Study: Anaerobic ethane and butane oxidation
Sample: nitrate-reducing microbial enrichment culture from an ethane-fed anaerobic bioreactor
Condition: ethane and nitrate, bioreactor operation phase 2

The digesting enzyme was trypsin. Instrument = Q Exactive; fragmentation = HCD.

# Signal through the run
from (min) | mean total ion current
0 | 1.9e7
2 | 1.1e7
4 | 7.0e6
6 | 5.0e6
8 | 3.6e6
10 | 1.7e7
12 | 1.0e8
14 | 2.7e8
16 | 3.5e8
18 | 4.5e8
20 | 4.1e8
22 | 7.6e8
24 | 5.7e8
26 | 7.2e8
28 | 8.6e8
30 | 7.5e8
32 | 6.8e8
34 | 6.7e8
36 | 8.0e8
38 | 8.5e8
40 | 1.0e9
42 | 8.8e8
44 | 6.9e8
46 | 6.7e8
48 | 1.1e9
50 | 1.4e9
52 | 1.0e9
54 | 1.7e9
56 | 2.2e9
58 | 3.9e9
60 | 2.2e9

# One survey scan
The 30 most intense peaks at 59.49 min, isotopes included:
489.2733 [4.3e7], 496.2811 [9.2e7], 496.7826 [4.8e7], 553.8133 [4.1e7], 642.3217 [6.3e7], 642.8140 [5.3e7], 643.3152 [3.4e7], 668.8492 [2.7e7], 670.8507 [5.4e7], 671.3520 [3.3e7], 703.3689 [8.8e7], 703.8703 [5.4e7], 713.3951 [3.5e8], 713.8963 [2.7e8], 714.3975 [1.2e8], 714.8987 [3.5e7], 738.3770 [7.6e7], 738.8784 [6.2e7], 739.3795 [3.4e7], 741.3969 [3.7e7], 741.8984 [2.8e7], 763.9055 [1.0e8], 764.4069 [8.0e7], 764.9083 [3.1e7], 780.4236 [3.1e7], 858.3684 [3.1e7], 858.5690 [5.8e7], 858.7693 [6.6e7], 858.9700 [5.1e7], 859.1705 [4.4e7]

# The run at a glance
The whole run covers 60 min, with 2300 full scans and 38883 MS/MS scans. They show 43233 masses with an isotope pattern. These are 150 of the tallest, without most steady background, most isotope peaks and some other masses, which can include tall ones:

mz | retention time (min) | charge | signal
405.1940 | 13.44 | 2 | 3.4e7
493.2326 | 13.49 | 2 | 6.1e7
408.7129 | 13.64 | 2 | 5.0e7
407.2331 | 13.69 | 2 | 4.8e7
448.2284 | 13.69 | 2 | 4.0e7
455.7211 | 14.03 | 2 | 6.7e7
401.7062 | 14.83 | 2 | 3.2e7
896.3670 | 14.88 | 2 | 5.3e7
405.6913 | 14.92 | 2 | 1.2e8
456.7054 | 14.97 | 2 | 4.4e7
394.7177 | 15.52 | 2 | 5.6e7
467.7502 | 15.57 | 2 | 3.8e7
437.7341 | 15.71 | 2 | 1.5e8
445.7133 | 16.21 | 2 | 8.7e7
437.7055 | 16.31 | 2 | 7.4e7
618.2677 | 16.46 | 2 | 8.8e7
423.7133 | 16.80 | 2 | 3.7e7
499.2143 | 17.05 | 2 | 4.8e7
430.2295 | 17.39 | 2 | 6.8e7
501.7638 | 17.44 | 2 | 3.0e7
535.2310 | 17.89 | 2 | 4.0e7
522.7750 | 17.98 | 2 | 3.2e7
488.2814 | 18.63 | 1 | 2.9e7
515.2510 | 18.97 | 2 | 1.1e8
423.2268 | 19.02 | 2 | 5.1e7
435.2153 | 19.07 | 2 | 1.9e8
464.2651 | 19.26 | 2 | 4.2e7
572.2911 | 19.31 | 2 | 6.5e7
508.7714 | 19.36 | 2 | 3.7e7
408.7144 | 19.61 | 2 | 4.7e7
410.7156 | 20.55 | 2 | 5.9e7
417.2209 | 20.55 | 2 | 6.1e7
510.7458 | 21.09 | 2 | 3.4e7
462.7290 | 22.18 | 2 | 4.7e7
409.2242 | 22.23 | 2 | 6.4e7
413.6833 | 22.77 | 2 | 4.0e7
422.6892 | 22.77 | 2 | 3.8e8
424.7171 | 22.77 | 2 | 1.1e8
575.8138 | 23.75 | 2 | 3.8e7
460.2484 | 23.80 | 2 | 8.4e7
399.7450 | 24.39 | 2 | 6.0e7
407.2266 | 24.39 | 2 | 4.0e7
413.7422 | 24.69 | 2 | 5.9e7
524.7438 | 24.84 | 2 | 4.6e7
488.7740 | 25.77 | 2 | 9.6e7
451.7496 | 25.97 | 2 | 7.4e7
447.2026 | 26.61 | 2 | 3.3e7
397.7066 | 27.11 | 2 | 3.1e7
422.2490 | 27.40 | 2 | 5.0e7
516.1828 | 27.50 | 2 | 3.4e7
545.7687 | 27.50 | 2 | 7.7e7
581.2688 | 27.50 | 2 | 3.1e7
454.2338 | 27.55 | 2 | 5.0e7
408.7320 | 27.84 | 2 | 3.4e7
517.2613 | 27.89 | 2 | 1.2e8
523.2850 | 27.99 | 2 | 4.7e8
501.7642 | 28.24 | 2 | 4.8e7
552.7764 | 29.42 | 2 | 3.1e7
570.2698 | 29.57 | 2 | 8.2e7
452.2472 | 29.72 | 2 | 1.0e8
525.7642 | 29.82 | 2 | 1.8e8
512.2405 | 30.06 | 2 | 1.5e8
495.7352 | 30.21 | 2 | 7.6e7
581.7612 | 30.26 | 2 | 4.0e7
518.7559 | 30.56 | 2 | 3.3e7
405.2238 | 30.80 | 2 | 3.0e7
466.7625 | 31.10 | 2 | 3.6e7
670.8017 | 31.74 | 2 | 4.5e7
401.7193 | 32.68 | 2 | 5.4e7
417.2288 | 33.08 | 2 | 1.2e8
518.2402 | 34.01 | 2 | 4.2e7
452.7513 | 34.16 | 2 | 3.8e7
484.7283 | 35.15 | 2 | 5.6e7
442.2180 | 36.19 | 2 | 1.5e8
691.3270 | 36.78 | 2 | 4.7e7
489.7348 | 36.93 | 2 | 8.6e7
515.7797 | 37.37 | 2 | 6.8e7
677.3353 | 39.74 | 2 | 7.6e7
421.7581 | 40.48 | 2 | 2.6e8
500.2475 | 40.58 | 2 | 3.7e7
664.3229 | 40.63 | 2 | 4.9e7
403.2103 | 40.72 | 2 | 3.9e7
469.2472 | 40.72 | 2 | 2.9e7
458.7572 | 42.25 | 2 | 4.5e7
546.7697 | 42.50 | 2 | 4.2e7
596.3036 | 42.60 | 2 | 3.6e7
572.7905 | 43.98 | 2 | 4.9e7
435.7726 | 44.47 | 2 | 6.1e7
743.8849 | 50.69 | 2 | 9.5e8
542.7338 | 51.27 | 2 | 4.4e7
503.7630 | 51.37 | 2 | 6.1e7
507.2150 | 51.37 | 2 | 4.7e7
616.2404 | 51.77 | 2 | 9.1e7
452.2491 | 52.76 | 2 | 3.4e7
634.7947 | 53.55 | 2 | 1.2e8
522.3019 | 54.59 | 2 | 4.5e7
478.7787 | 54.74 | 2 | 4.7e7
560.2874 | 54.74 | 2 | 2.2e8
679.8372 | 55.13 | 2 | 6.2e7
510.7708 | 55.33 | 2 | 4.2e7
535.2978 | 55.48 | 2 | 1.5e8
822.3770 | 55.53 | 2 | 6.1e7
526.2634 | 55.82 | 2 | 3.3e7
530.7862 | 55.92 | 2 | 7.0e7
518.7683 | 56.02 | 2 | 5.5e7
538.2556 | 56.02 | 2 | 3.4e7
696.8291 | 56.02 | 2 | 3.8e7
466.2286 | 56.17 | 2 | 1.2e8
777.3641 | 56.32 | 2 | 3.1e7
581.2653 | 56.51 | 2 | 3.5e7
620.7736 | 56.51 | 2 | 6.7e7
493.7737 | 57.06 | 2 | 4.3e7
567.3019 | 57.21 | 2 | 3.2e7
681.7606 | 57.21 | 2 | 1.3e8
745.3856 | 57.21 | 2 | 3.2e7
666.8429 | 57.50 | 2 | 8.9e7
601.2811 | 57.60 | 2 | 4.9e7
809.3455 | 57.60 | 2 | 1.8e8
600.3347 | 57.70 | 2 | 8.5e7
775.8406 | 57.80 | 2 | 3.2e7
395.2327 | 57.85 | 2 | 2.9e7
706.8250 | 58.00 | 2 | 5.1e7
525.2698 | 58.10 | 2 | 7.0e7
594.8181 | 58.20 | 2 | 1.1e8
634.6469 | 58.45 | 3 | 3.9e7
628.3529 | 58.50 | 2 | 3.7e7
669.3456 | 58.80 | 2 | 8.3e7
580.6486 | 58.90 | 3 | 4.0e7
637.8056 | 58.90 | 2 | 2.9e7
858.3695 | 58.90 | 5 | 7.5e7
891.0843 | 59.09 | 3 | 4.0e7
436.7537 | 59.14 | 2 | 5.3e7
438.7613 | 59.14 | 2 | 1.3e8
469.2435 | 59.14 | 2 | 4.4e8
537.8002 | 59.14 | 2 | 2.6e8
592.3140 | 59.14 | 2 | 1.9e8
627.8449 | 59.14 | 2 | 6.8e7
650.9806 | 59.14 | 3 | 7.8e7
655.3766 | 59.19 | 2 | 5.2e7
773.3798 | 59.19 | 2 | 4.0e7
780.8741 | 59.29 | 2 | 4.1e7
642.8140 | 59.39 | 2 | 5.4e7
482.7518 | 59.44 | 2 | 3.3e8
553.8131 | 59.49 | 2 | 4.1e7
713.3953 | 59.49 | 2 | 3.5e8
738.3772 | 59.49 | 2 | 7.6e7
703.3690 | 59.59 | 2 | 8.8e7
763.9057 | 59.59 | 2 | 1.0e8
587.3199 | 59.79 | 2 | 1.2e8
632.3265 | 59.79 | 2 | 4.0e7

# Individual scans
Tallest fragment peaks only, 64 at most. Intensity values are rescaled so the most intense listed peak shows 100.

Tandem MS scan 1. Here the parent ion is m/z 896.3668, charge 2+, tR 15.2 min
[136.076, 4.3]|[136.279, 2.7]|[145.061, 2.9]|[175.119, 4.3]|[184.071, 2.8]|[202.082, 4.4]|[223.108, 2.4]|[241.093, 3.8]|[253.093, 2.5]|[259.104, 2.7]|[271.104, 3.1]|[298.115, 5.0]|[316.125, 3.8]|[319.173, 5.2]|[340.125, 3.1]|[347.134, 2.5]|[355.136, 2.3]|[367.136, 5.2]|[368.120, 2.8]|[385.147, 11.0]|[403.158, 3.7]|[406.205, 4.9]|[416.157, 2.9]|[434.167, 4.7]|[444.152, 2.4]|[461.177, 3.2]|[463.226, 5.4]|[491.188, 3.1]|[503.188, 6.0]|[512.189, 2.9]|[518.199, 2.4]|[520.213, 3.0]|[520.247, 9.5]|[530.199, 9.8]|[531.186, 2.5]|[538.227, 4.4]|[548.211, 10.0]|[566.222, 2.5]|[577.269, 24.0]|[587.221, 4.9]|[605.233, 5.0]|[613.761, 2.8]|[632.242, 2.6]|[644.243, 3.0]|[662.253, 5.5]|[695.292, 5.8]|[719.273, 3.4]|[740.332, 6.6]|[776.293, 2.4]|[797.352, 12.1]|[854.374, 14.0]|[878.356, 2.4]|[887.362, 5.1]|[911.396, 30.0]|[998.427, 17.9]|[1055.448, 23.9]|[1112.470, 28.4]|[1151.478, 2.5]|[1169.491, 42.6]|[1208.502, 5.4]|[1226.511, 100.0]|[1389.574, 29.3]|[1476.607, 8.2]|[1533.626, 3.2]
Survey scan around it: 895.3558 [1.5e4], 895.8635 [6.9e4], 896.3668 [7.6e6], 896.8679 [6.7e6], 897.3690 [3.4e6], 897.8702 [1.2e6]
First choice: GGSGGSYGGGGSGGGYGGGSGSR 0.99
Labelled peaks: {"175.12": "y1", "319.17": "y3", "406.21": "y4", "463.23": "y5", "520.25": "y6", "577.27": "y7", "740.33": "y8", "797.35": "y9", "854.37": "y10", "911.40": "y11", "998.43": "y12", "1055.45": "y13", "1112.47": "y14", "1169.49": "y15", "1226.51": "y16", "613.76": "y16^2", "1389.57": "y17", "695.29": "y17^2", "1476.61": "y18", "1533.63": "y19", "202.08": "b3", "259.10": "b4", "316.13": "b5", "403.16": "b6", "566.22": "b7", "1151.48": "y15-H2O", "1208.50": "y16-H2O", "184.07": "b3-H2O", "241.09": "b4-H2O", "298.12": "b5-H2O", "385.15": "b6-H2O", "548.21": "b7-H2O", "605.23": "b8-H2O", "662.25": "b9-H2O", "719.27": "b10-H2O", "776.29": "b11-H2O", "538.23": "a7", "887.36": "precursor-H2O^2", "145.06": "int. GS", "136.08": "imm Y"}

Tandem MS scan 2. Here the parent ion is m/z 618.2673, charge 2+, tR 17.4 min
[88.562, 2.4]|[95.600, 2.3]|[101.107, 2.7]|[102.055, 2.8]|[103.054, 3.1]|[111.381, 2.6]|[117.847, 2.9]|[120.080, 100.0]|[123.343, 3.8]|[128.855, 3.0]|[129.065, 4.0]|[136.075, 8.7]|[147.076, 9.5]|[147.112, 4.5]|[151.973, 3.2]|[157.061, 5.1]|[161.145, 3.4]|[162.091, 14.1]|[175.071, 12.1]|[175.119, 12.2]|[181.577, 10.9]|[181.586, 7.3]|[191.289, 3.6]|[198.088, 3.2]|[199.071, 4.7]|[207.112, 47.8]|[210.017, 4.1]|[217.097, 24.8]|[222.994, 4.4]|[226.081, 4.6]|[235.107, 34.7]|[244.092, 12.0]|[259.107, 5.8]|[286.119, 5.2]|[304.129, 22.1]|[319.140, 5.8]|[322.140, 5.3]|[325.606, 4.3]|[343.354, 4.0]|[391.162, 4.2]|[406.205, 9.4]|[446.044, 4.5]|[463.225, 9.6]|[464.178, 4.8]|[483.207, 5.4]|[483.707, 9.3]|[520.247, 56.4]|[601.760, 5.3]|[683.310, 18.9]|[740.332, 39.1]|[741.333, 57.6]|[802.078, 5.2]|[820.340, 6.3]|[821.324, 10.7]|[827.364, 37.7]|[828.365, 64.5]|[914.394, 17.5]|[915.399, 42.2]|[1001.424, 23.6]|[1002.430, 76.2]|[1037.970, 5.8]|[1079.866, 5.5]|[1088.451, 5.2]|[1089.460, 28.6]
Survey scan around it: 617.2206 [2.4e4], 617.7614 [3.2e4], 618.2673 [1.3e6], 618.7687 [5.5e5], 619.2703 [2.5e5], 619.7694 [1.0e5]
First choice: FSSSSGYGGGSSR 0.99
Labelled peaks: {"175.12": "y1", "406.21": "y4", "463.23": "y5", "520.25": "y6", "683.31": "y7", "740.33": "y8", "827.36": "y9", "914.39": "y10", "1001.42": "y11", "1088.45": "y12", "235.11": "b2", "322.14": "b3", "217.10": "b2-H2O", "304.13": "b3-H2O", "391.16": "b4-H2O", "207.11": "a2", "147.08": "int. SS-CO", "157.06": "int. SS-H2O", "175.07": "int. SS", "120.08": "imm F", "136.08": "imm Y"}

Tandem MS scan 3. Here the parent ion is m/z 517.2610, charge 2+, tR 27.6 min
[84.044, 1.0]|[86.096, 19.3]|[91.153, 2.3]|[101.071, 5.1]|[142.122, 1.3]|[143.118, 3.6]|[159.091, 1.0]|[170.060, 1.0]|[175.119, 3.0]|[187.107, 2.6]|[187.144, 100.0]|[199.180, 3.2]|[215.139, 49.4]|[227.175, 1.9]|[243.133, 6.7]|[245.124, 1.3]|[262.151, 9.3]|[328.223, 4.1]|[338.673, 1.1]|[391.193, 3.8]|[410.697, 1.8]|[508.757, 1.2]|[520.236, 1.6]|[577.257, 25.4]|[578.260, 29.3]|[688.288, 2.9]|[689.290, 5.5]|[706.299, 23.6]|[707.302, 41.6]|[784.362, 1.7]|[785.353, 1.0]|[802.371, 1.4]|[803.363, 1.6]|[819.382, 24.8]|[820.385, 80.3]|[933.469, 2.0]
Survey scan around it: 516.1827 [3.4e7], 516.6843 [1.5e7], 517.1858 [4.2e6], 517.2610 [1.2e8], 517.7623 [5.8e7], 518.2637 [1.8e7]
First choice: TLLEGEESR 0.99
Labelled peaks: {"175.12": "y1", "262.15": "y2", "391.19": "y3", "520.24": "y4", "577.26": "y5", "706.30": "y6", "819.38": "y7", "215.14": "b2", "328.22": "b3", "245.12": "y2-NH3", "688.29": "y6-H2O", "187.14": "a2", "199.18": "int. LL-CO", "227.18": "int. LL", "243.13": "int. LE", "84.04": "imm E-H2O", "86.10": "imm L/I"}

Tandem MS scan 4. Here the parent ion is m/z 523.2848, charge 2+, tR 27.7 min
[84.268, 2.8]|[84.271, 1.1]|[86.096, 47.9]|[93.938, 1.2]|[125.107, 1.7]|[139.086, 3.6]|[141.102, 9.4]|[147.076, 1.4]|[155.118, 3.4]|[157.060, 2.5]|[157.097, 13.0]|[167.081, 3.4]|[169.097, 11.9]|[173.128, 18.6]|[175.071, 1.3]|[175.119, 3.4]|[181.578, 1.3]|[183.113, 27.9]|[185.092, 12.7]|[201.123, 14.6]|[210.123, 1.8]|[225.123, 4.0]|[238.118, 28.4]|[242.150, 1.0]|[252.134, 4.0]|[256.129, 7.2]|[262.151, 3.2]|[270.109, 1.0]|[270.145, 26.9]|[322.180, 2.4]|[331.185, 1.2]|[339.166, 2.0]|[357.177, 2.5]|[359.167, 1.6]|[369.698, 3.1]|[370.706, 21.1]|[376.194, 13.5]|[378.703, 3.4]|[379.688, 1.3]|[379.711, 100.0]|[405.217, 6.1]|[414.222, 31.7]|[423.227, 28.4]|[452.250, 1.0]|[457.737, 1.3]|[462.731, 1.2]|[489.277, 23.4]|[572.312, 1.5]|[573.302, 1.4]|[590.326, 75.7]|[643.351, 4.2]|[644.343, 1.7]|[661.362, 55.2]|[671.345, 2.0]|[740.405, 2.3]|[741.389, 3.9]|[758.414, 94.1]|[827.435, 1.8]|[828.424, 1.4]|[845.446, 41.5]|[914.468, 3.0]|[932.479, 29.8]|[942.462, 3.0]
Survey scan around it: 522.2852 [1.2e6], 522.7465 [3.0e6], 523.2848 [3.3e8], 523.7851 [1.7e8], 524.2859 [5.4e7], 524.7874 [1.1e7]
First choice: LSSPATLNSR 0.99
Labelled peaks: {"175.12": "y1", "262.15": "y2", "376.19": "y3", "489.28": "y4", "590.33": "y5", "661.36": "y6", "331.19": "y6^2", "758.41": "y7", "379.71": "y7^2", "845.45": "y8", "423.23": "y8^2", "932.48": "y9", "201.12": "b2", "359.17": "y3-NH3", "572.31": "y5-H2O", "573.30": "y5-NH3", "643.35": "y6-H2O", "322.18": "y6-H2O^2", "740.41": "y7-H2O", "741.39": "y7-NH3", "370.71": "y7-H2O^2", "827.44": "y8-H2O", "828.42": "y8-NH3", "414.22": "y8-H2O^2", "914.47": "y9-H2O", "457.74": "y9-H2O^2", "183.11": "b2-H2O", "270.15": "b3-H2O", "173.13": "a2", "141.10": "int. PA-CO", "147.08": "int. SS-CO", "157.06": "int. SS-H2O", "157.10": "int. SP-CO", "167.08": "int. SP-H2O", "169.10": "int. PA", "175.07": "int. SS", "185.09": "int. SP", "238.12": "int. SPA-H2O", "256.13": "int. SPA", "357.18": "int. SPAT", "86.10": "imm L/I"}

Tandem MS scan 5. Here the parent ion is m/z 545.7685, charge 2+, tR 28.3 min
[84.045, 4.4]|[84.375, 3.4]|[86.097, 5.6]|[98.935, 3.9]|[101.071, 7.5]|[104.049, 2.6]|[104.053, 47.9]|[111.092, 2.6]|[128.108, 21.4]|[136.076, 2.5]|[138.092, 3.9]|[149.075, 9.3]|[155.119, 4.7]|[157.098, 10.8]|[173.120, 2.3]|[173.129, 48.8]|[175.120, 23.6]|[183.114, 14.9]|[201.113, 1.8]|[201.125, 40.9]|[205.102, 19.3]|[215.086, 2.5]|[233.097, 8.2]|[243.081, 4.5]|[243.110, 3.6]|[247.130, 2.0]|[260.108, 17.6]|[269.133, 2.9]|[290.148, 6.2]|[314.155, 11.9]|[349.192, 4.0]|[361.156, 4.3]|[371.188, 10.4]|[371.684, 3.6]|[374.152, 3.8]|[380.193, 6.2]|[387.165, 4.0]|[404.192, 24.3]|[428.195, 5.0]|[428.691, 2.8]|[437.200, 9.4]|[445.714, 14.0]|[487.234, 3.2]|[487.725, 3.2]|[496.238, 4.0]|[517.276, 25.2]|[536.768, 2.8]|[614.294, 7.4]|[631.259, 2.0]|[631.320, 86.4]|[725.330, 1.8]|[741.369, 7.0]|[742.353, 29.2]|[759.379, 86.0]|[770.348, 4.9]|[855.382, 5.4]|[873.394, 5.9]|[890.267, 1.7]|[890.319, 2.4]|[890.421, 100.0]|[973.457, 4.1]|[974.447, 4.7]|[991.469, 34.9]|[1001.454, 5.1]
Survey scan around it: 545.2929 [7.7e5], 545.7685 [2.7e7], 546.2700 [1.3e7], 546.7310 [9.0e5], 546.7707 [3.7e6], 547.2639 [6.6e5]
First choice: VTMQNLNDR 0.99
Labelled peaks: {"175.12": "y1", "290.15": "y2", "404.19": "y3", "517.28": "y4", "631.32": "y5", "759.38": "y6", "380.19": "y6^2", "890.42": "y7", "445.71": "y7^2", "991.47": "y8", "496.24": "y8^2", "201.13": "b2", "387.17": "y3-NH3", "614.29": "y5-NH3", "741.37": "y6-H2O", "742.35": "y6-NH3", "371.19": "y6-H2O^2", "371.68": "y6-NH3^2", "873.39": "y7-NH3", "437.20": "y7-NH3^2", "973.46": "y8-H2O", "974.45": "y8-NH3", "487.23": "y8-H2O^2", "487.73": "y8-NH3^2", "183.11": "b2-H2O", "314.16": "b3-H2O", "173.13": "a2", "536.77": "precursor-H2O^2", "205.10": "int. TM-CO", "215.09": "int. TM-H2O", "233.10": "int. TM", "243.11": "int. QN", "260.11": "int. MQ", "361.16": "int. TMQ", "374.15": "int. MQN", "84.05": "imm Q-NH3", "86.10": "imm L/I", "101.07": "imm Q", "104.05": "imm M"}

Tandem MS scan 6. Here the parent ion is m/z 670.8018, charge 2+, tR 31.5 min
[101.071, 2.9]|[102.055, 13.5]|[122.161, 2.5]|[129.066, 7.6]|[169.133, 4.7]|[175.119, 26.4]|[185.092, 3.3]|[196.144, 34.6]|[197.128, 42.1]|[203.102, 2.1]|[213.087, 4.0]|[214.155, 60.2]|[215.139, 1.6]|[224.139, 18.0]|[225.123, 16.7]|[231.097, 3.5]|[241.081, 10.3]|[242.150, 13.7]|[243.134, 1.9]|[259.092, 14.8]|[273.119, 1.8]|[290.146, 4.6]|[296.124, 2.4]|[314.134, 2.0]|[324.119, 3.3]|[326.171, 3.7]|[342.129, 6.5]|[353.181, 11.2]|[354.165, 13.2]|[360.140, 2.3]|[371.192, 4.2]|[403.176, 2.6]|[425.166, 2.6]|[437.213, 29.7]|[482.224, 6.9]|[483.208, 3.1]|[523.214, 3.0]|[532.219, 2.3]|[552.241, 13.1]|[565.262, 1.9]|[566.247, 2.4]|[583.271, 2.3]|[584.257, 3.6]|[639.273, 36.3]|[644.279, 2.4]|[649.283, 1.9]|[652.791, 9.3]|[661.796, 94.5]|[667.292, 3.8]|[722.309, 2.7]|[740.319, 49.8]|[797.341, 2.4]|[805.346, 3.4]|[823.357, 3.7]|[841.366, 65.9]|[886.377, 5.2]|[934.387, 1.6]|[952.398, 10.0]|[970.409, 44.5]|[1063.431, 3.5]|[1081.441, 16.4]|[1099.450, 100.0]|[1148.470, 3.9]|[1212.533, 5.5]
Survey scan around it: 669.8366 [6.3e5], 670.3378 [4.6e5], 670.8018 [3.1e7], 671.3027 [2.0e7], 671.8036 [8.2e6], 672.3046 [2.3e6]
First choice: QIEETTSDFDR 0.99
Labelled peaks: {"175.12": "y1", "290.15": "y2", "437.21": "y3", "552.24": "y4", "639.27": "y5", "740.32": "y6", "841.37": "y7", "970.41": "y8", "1099.45": "y9", "1212.53": "y10", "242.15": "b2", "371.19": "b3", "273.12": "y2-NH3", "722.31": "y6-H2O", "823.36": "y7-H2O", "952.40": "y8-H2O", "1081.44": "y9-H2O", "224.14": "b2-H2O", "225.12": "b2-NH3", "353.18": "b3-H2O", "354.17": "b3-NH3", "482.22": "b4-H2O", "483.21": "b4-NH3", "583.27": "b5-H2O", "584.26": "b5-NH3", "886.38": "b8-H2O", "1148.47": "b10-H2O", "101.07": "a1", "214.16": "a2", "661.80": "precursor-H2O^2", "185.09": "int. TT-H2O", "203.10": "int. TT", "213.09": "int. ET-H2O", "215.14": "int. IE-CO", "231.10": "int. ET", "241.08": "int. EE-H2O", "243.13": "int. IE", "259.09": "int. EE", "342.13": "int. EET-H2O", "360.14": "int. EET", "102.06": "imm E"}

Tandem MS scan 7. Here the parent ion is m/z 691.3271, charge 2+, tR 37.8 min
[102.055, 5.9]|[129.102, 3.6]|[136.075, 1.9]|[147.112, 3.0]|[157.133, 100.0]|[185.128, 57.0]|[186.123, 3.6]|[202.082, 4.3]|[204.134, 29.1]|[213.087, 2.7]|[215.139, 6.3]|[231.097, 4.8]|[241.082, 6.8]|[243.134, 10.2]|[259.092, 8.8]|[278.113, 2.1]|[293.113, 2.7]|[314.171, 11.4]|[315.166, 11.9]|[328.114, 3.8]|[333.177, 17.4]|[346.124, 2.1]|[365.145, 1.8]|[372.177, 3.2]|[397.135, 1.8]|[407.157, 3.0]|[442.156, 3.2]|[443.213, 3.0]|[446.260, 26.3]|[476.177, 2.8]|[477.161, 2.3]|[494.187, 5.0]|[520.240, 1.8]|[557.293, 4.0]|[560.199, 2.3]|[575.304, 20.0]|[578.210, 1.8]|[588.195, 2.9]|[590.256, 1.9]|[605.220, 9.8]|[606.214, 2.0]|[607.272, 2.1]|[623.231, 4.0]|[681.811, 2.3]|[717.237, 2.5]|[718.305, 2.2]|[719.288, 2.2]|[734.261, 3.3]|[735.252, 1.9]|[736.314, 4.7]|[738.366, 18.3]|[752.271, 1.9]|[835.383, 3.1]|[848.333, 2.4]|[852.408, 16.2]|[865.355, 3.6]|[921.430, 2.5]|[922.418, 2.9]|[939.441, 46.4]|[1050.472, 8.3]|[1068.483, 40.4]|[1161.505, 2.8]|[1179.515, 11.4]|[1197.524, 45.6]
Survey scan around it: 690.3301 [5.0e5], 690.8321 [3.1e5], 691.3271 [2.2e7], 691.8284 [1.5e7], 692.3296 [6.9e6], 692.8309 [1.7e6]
First choice: ALEESNYELEGK 0.99
Labelled peaks: {"147.11": "y1", "204.13": "y2", "333.18": "y3", "446.26": "y4", "575.30": "y5", "738.37": "y6", "852.41": "y7", "939.44": "y8", "1068.48": "y9", "1197.52": "y10", "185.13": "b2", "314.17": "b3", "443.21": "b4", "129.10": "y1-H2O", "186.12": "y2-H2O", "315.17": "y3-H2O", "557.29": "y5-H2O", "835.38": "y7-NH3", "921.43": "y8-H2O", "922.42": "y8-NH3", "1050.47": "y9-H2O", "1179.52": "y10-H2O", "590.26": "y10-H2O^2", "157.13": "a2", "202.08": "int. SN", "215.14": "int. LE-CO", "231.10": "int. EE-CO", "241.08": "int. EE-H2O", "243.13": "int. LE", "259.09": "int. EE", "278.11": "int. NY", "293.11": "int. YE", "328.11": "int. EES-H2O", "346.12": "int. EES", "365.15": "int. SNY", "372.18": "int. LEE", "407.16": "int. NYE", "494.19": "int. ESNY", "520.24": "int. NYEL", "102.06": "imm E", "136.08": "imm Y"}

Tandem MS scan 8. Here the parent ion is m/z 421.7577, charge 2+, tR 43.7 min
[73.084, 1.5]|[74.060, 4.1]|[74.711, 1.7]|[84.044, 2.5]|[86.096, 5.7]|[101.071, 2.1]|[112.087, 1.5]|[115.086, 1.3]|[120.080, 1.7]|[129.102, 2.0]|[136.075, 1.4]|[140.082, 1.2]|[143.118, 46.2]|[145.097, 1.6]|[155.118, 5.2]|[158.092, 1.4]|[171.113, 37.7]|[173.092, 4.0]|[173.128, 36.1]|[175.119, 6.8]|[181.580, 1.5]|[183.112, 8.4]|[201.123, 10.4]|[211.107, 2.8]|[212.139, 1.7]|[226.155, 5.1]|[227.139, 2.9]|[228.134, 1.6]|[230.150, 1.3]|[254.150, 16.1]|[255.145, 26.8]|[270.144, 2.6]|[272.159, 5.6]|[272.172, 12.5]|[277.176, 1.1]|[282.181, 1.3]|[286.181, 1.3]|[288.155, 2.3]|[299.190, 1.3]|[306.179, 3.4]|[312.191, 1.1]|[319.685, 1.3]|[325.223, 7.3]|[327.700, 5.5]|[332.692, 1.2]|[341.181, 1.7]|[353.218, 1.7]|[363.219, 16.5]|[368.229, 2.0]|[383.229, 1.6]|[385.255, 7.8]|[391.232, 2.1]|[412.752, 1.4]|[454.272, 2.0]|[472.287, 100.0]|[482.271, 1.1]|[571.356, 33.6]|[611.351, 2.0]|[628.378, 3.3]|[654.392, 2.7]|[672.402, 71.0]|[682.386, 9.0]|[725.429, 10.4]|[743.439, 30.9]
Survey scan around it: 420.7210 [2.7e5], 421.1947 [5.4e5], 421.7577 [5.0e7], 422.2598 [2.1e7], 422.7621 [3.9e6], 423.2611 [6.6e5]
First choice: VATVSLPR 0.99
Labelled peaks: {"175.12": "y1", "272.17": "y2", "385.26": "y3", "472.29": "y4", "286.18": "y5^2", "672.40": "y6", "743.44": "y7", "171.11": "b2", "272.16": "b3", "158.09": "y1-NH3", "255.15": "y2-NH3", "368.23": "y3-NH3", "454.27": "y4-H2O", "228.13": "y4-NH3^2", "277.18": "y5-H2O^2", "654.39": "y6-H2O", "327.70": "y6-H2O^2", "725.43": "y7-H2O", "363.22": "y7-H2O^2", "254.15": "b3-H2O", "353.22": "b4-H2O", "143.12": "a2", "412.75": "precursor-H2O^2", "145.10": "int. AT-CO", "173.09": "int. AT", "173.13": "int. TV-CO", "183.11": "int. TV-H2O", "201.12": "int. TV", "270.14": "int. TVS-H2O", "288.16": "int. TVS", "74.06": "imm T", "86.10": "imm L/I", "112.09": "imm R-NH3"}

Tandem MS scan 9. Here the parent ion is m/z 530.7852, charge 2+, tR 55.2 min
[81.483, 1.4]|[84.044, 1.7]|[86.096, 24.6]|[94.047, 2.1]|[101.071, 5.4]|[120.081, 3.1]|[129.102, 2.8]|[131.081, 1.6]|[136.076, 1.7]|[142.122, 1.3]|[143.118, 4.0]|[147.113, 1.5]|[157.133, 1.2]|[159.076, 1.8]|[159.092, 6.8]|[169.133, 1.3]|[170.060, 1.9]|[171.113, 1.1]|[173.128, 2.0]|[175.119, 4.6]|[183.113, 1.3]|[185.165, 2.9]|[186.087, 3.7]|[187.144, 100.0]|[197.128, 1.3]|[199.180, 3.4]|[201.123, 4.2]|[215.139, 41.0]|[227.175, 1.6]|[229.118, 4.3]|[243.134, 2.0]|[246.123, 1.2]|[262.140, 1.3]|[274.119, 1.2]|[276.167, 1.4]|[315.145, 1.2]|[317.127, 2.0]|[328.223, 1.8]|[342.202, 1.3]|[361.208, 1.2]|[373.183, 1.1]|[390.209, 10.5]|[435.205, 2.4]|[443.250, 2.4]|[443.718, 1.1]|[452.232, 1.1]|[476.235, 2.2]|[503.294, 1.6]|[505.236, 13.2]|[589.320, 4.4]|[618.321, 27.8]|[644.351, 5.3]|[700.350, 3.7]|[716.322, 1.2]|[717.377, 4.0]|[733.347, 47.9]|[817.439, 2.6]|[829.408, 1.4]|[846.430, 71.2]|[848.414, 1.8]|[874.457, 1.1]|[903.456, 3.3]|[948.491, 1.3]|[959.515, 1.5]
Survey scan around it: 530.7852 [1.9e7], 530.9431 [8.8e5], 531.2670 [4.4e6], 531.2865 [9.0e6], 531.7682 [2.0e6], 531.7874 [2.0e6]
First choice: TLLDIDNTR 0.99
Labelled peaks: {"175.12": "y1", "276.17": "y2", "390.21": "y3", "505.24": "y4", "618.32": "y5", "733.35": "y6", "846.43": "y7", "959.52": "y8", "215.14": "b2", "328.22": "b3", "443.25": "b4", "373.18": "y3-NH3", "716.32": "y6-NH3", "829.41": "y7-NH3", "197.13": "b2-H2O", "187.14": "a2", "199.18": "int. LL-CO", "201.12": "int. LD-CO", "227.18": "int. LL", "229.12": "int. LD", "342.20": "int. LLD", "86.10": "imm L/I"}

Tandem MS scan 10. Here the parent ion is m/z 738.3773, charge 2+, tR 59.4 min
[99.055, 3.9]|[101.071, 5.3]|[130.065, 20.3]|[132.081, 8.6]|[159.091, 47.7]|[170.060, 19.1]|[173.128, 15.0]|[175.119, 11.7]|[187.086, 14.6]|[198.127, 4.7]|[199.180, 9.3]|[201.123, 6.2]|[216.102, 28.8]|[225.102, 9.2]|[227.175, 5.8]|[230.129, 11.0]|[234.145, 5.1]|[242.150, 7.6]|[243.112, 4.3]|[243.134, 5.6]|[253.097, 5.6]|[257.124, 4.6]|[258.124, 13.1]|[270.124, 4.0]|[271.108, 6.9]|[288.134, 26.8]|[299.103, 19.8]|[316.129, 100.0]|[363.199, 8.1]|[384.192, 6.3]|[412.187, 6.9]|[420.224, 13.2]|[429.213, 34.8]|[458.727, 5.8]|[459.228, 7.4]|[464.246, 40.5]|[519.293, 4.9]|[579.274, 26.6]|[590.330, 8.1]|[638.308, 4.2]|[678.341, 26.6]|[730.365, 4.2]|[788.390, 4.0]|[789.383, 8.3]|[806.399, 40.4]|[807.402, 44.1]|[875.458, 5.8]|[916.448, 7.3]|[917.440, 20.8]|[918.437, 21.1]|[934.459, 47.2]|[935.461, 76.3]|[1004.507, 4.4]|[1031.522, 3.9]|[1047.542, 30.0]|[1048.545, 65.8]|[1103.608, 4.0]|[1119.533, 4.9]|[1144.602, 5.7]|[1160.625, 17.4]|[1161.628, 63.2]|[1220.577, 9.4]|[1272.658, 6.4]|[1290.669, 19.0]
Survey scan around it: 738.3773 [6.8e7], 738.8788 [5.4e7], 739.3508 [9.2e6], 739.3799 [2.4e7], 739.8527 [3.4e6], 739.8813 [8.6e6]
First choice: WELLQQVDTSTR 0.99
Labelled peaks: {"175.12": "y1", "363.20": "y3", "464.25": "y4", "579.27": "y5", "678.34": "y6", "806.40": "y7", "934.46": "y8", "1047.54": "y9", "1160.63": "y10", "316.13": "b2", "429.21": "b3", "788.39": "y7-H2O", "916.45": "y8-H2O", "917.44": "y8-NH3", "458.73": "y8-H2O^2", "288.13": "a2", "199.18": "int. LL-CO", "227.18": "int. LL", "242.15": "int. LQ", "243.13": "int. EL", "257.12": "int. QQ", "101.07": "imm Q", "159.09": "imm W", "918.44": "y8-NH3 isotope"}

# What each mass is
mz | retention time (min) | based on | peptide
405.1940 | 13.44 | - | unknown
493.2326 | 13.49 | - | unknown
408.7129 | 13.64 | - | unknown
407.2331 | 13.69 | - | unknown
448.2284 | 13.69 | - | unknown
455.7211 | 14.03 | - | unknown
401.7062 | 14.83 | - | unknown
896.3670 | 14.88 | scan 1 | GGSGGSYGGGGSGGGYGGGSGSR
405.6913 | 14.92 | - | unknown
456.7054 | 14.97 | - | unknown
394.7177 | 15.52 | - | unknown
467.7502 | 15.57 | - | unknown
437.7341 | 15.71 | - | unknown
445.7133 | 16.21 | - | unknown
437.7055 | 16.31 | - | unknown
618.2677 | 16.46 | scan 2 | FSSSSGYGGGSSR
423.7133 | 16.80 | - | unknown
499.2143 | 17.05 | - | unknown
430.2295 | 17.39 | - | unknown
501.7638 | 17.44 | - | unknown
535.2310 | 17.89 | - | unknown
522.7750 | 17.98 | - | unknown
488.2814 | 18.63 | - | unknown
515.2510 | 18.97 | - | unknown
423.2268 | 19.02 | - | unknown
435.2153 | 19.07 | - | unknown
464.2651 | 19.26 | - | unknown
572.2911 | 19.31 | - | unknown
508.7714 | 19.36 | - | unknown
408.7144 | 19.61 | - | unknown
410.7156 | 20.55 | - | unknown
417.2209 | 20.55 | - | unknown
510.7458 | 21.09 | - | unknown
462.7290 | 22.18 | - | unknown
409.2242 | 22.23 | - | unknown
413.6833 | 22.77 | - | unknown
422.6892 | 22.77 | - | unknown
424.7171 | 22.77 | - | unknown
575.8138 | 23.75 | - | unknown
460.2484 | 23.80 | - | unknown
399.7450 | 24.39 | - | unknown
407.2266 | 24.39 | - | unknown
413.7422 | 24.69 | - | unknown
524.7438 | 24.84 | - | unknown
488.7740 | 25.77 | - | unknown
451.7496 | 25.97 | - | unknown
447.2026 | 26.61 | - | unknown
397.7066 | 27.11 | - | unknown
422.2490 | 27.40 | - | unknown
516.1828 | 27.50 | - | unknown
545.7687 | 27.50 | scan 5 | VTMQNLNDR
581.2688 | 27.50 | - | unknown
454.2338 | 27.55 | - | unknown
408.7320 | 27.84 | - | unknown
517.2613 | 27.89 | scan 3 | TLLEGEESR
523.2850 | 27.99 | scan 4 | LSSPATLNSR
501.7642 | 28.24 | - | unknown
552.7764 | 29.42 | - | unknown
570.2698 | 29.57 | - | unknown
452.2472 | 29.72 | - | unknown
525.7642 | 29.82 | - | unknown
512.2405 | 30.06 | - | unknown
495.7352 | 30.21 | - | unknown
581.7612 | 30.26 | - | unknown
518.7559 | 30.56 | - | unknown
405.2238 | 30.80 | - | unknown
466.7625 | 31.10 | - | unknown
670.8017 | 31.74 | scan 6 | QIEETTSDFDR
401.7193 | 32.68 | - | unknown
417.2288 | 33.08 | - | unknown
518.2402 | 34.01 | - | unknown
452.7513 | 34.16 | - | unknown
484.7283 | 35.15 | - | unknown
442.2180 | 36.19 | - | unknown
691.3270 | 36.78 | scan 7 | ALEESNYELEGK
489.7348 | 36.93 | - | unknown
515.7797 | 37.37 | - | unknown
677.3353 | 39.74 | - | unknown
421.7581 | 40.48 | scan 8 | VATVSLPR
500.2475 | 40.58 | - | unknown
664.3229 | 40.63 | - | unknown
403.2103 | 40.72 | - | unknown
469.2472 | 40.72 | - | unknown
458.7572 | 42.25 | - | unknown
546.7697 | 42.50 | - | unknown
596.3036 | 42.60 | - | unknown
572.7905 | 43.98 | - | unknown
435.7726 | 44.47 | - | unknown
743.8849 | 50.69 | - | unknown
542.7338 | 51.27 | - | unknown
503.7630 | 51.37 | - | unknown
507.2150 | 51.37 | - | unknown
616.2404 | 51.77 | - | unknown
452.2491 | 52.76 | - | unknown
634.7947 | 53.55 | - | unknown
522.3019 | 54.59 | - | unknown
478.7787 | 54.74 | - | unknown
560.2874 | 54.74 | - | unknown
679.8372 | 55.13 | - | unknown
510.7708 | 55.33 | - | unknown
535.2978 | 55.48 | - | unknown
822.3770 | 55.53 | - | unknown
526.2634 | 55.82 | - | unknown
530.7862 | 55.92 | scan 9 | TLLDIDNTR
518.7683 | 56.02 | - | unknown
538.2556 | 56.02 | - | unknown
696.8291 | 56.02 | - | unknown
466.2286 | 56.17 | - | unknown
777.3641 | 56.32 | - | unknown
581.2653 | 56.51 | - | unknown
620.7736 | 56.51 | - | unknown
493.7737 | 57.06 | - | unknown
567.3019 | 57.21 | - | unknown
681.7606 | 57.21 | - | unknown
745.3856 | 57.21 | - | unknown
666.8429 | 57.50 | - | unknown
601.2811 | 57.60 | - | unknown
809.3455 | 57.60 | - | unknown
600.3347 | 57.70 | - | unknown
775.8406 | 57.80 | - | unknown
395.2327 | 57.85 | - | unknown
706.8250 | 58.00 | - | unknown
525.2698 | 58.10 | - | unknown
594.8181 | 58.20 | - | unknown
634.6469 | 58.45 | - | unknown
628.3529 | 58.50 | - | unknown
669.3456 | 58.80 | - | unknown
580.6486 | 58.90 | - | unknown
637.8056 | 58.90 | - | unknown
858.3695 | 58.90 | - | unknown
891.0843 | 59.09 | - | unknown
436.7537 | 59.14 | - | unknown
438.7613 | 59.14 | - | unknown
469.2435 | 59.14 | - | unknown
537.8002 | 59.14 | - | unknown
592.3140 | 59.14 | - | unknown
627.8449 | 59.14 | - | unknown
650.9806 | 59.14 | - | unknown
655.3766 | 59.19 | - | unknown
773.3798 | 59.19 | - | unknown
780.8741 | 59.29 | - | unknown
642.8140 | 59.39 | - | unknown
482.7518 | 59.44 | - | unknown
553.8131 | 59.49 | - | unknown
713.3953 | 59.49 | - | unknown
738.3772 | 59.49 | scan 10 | WELLQQVDTSTR
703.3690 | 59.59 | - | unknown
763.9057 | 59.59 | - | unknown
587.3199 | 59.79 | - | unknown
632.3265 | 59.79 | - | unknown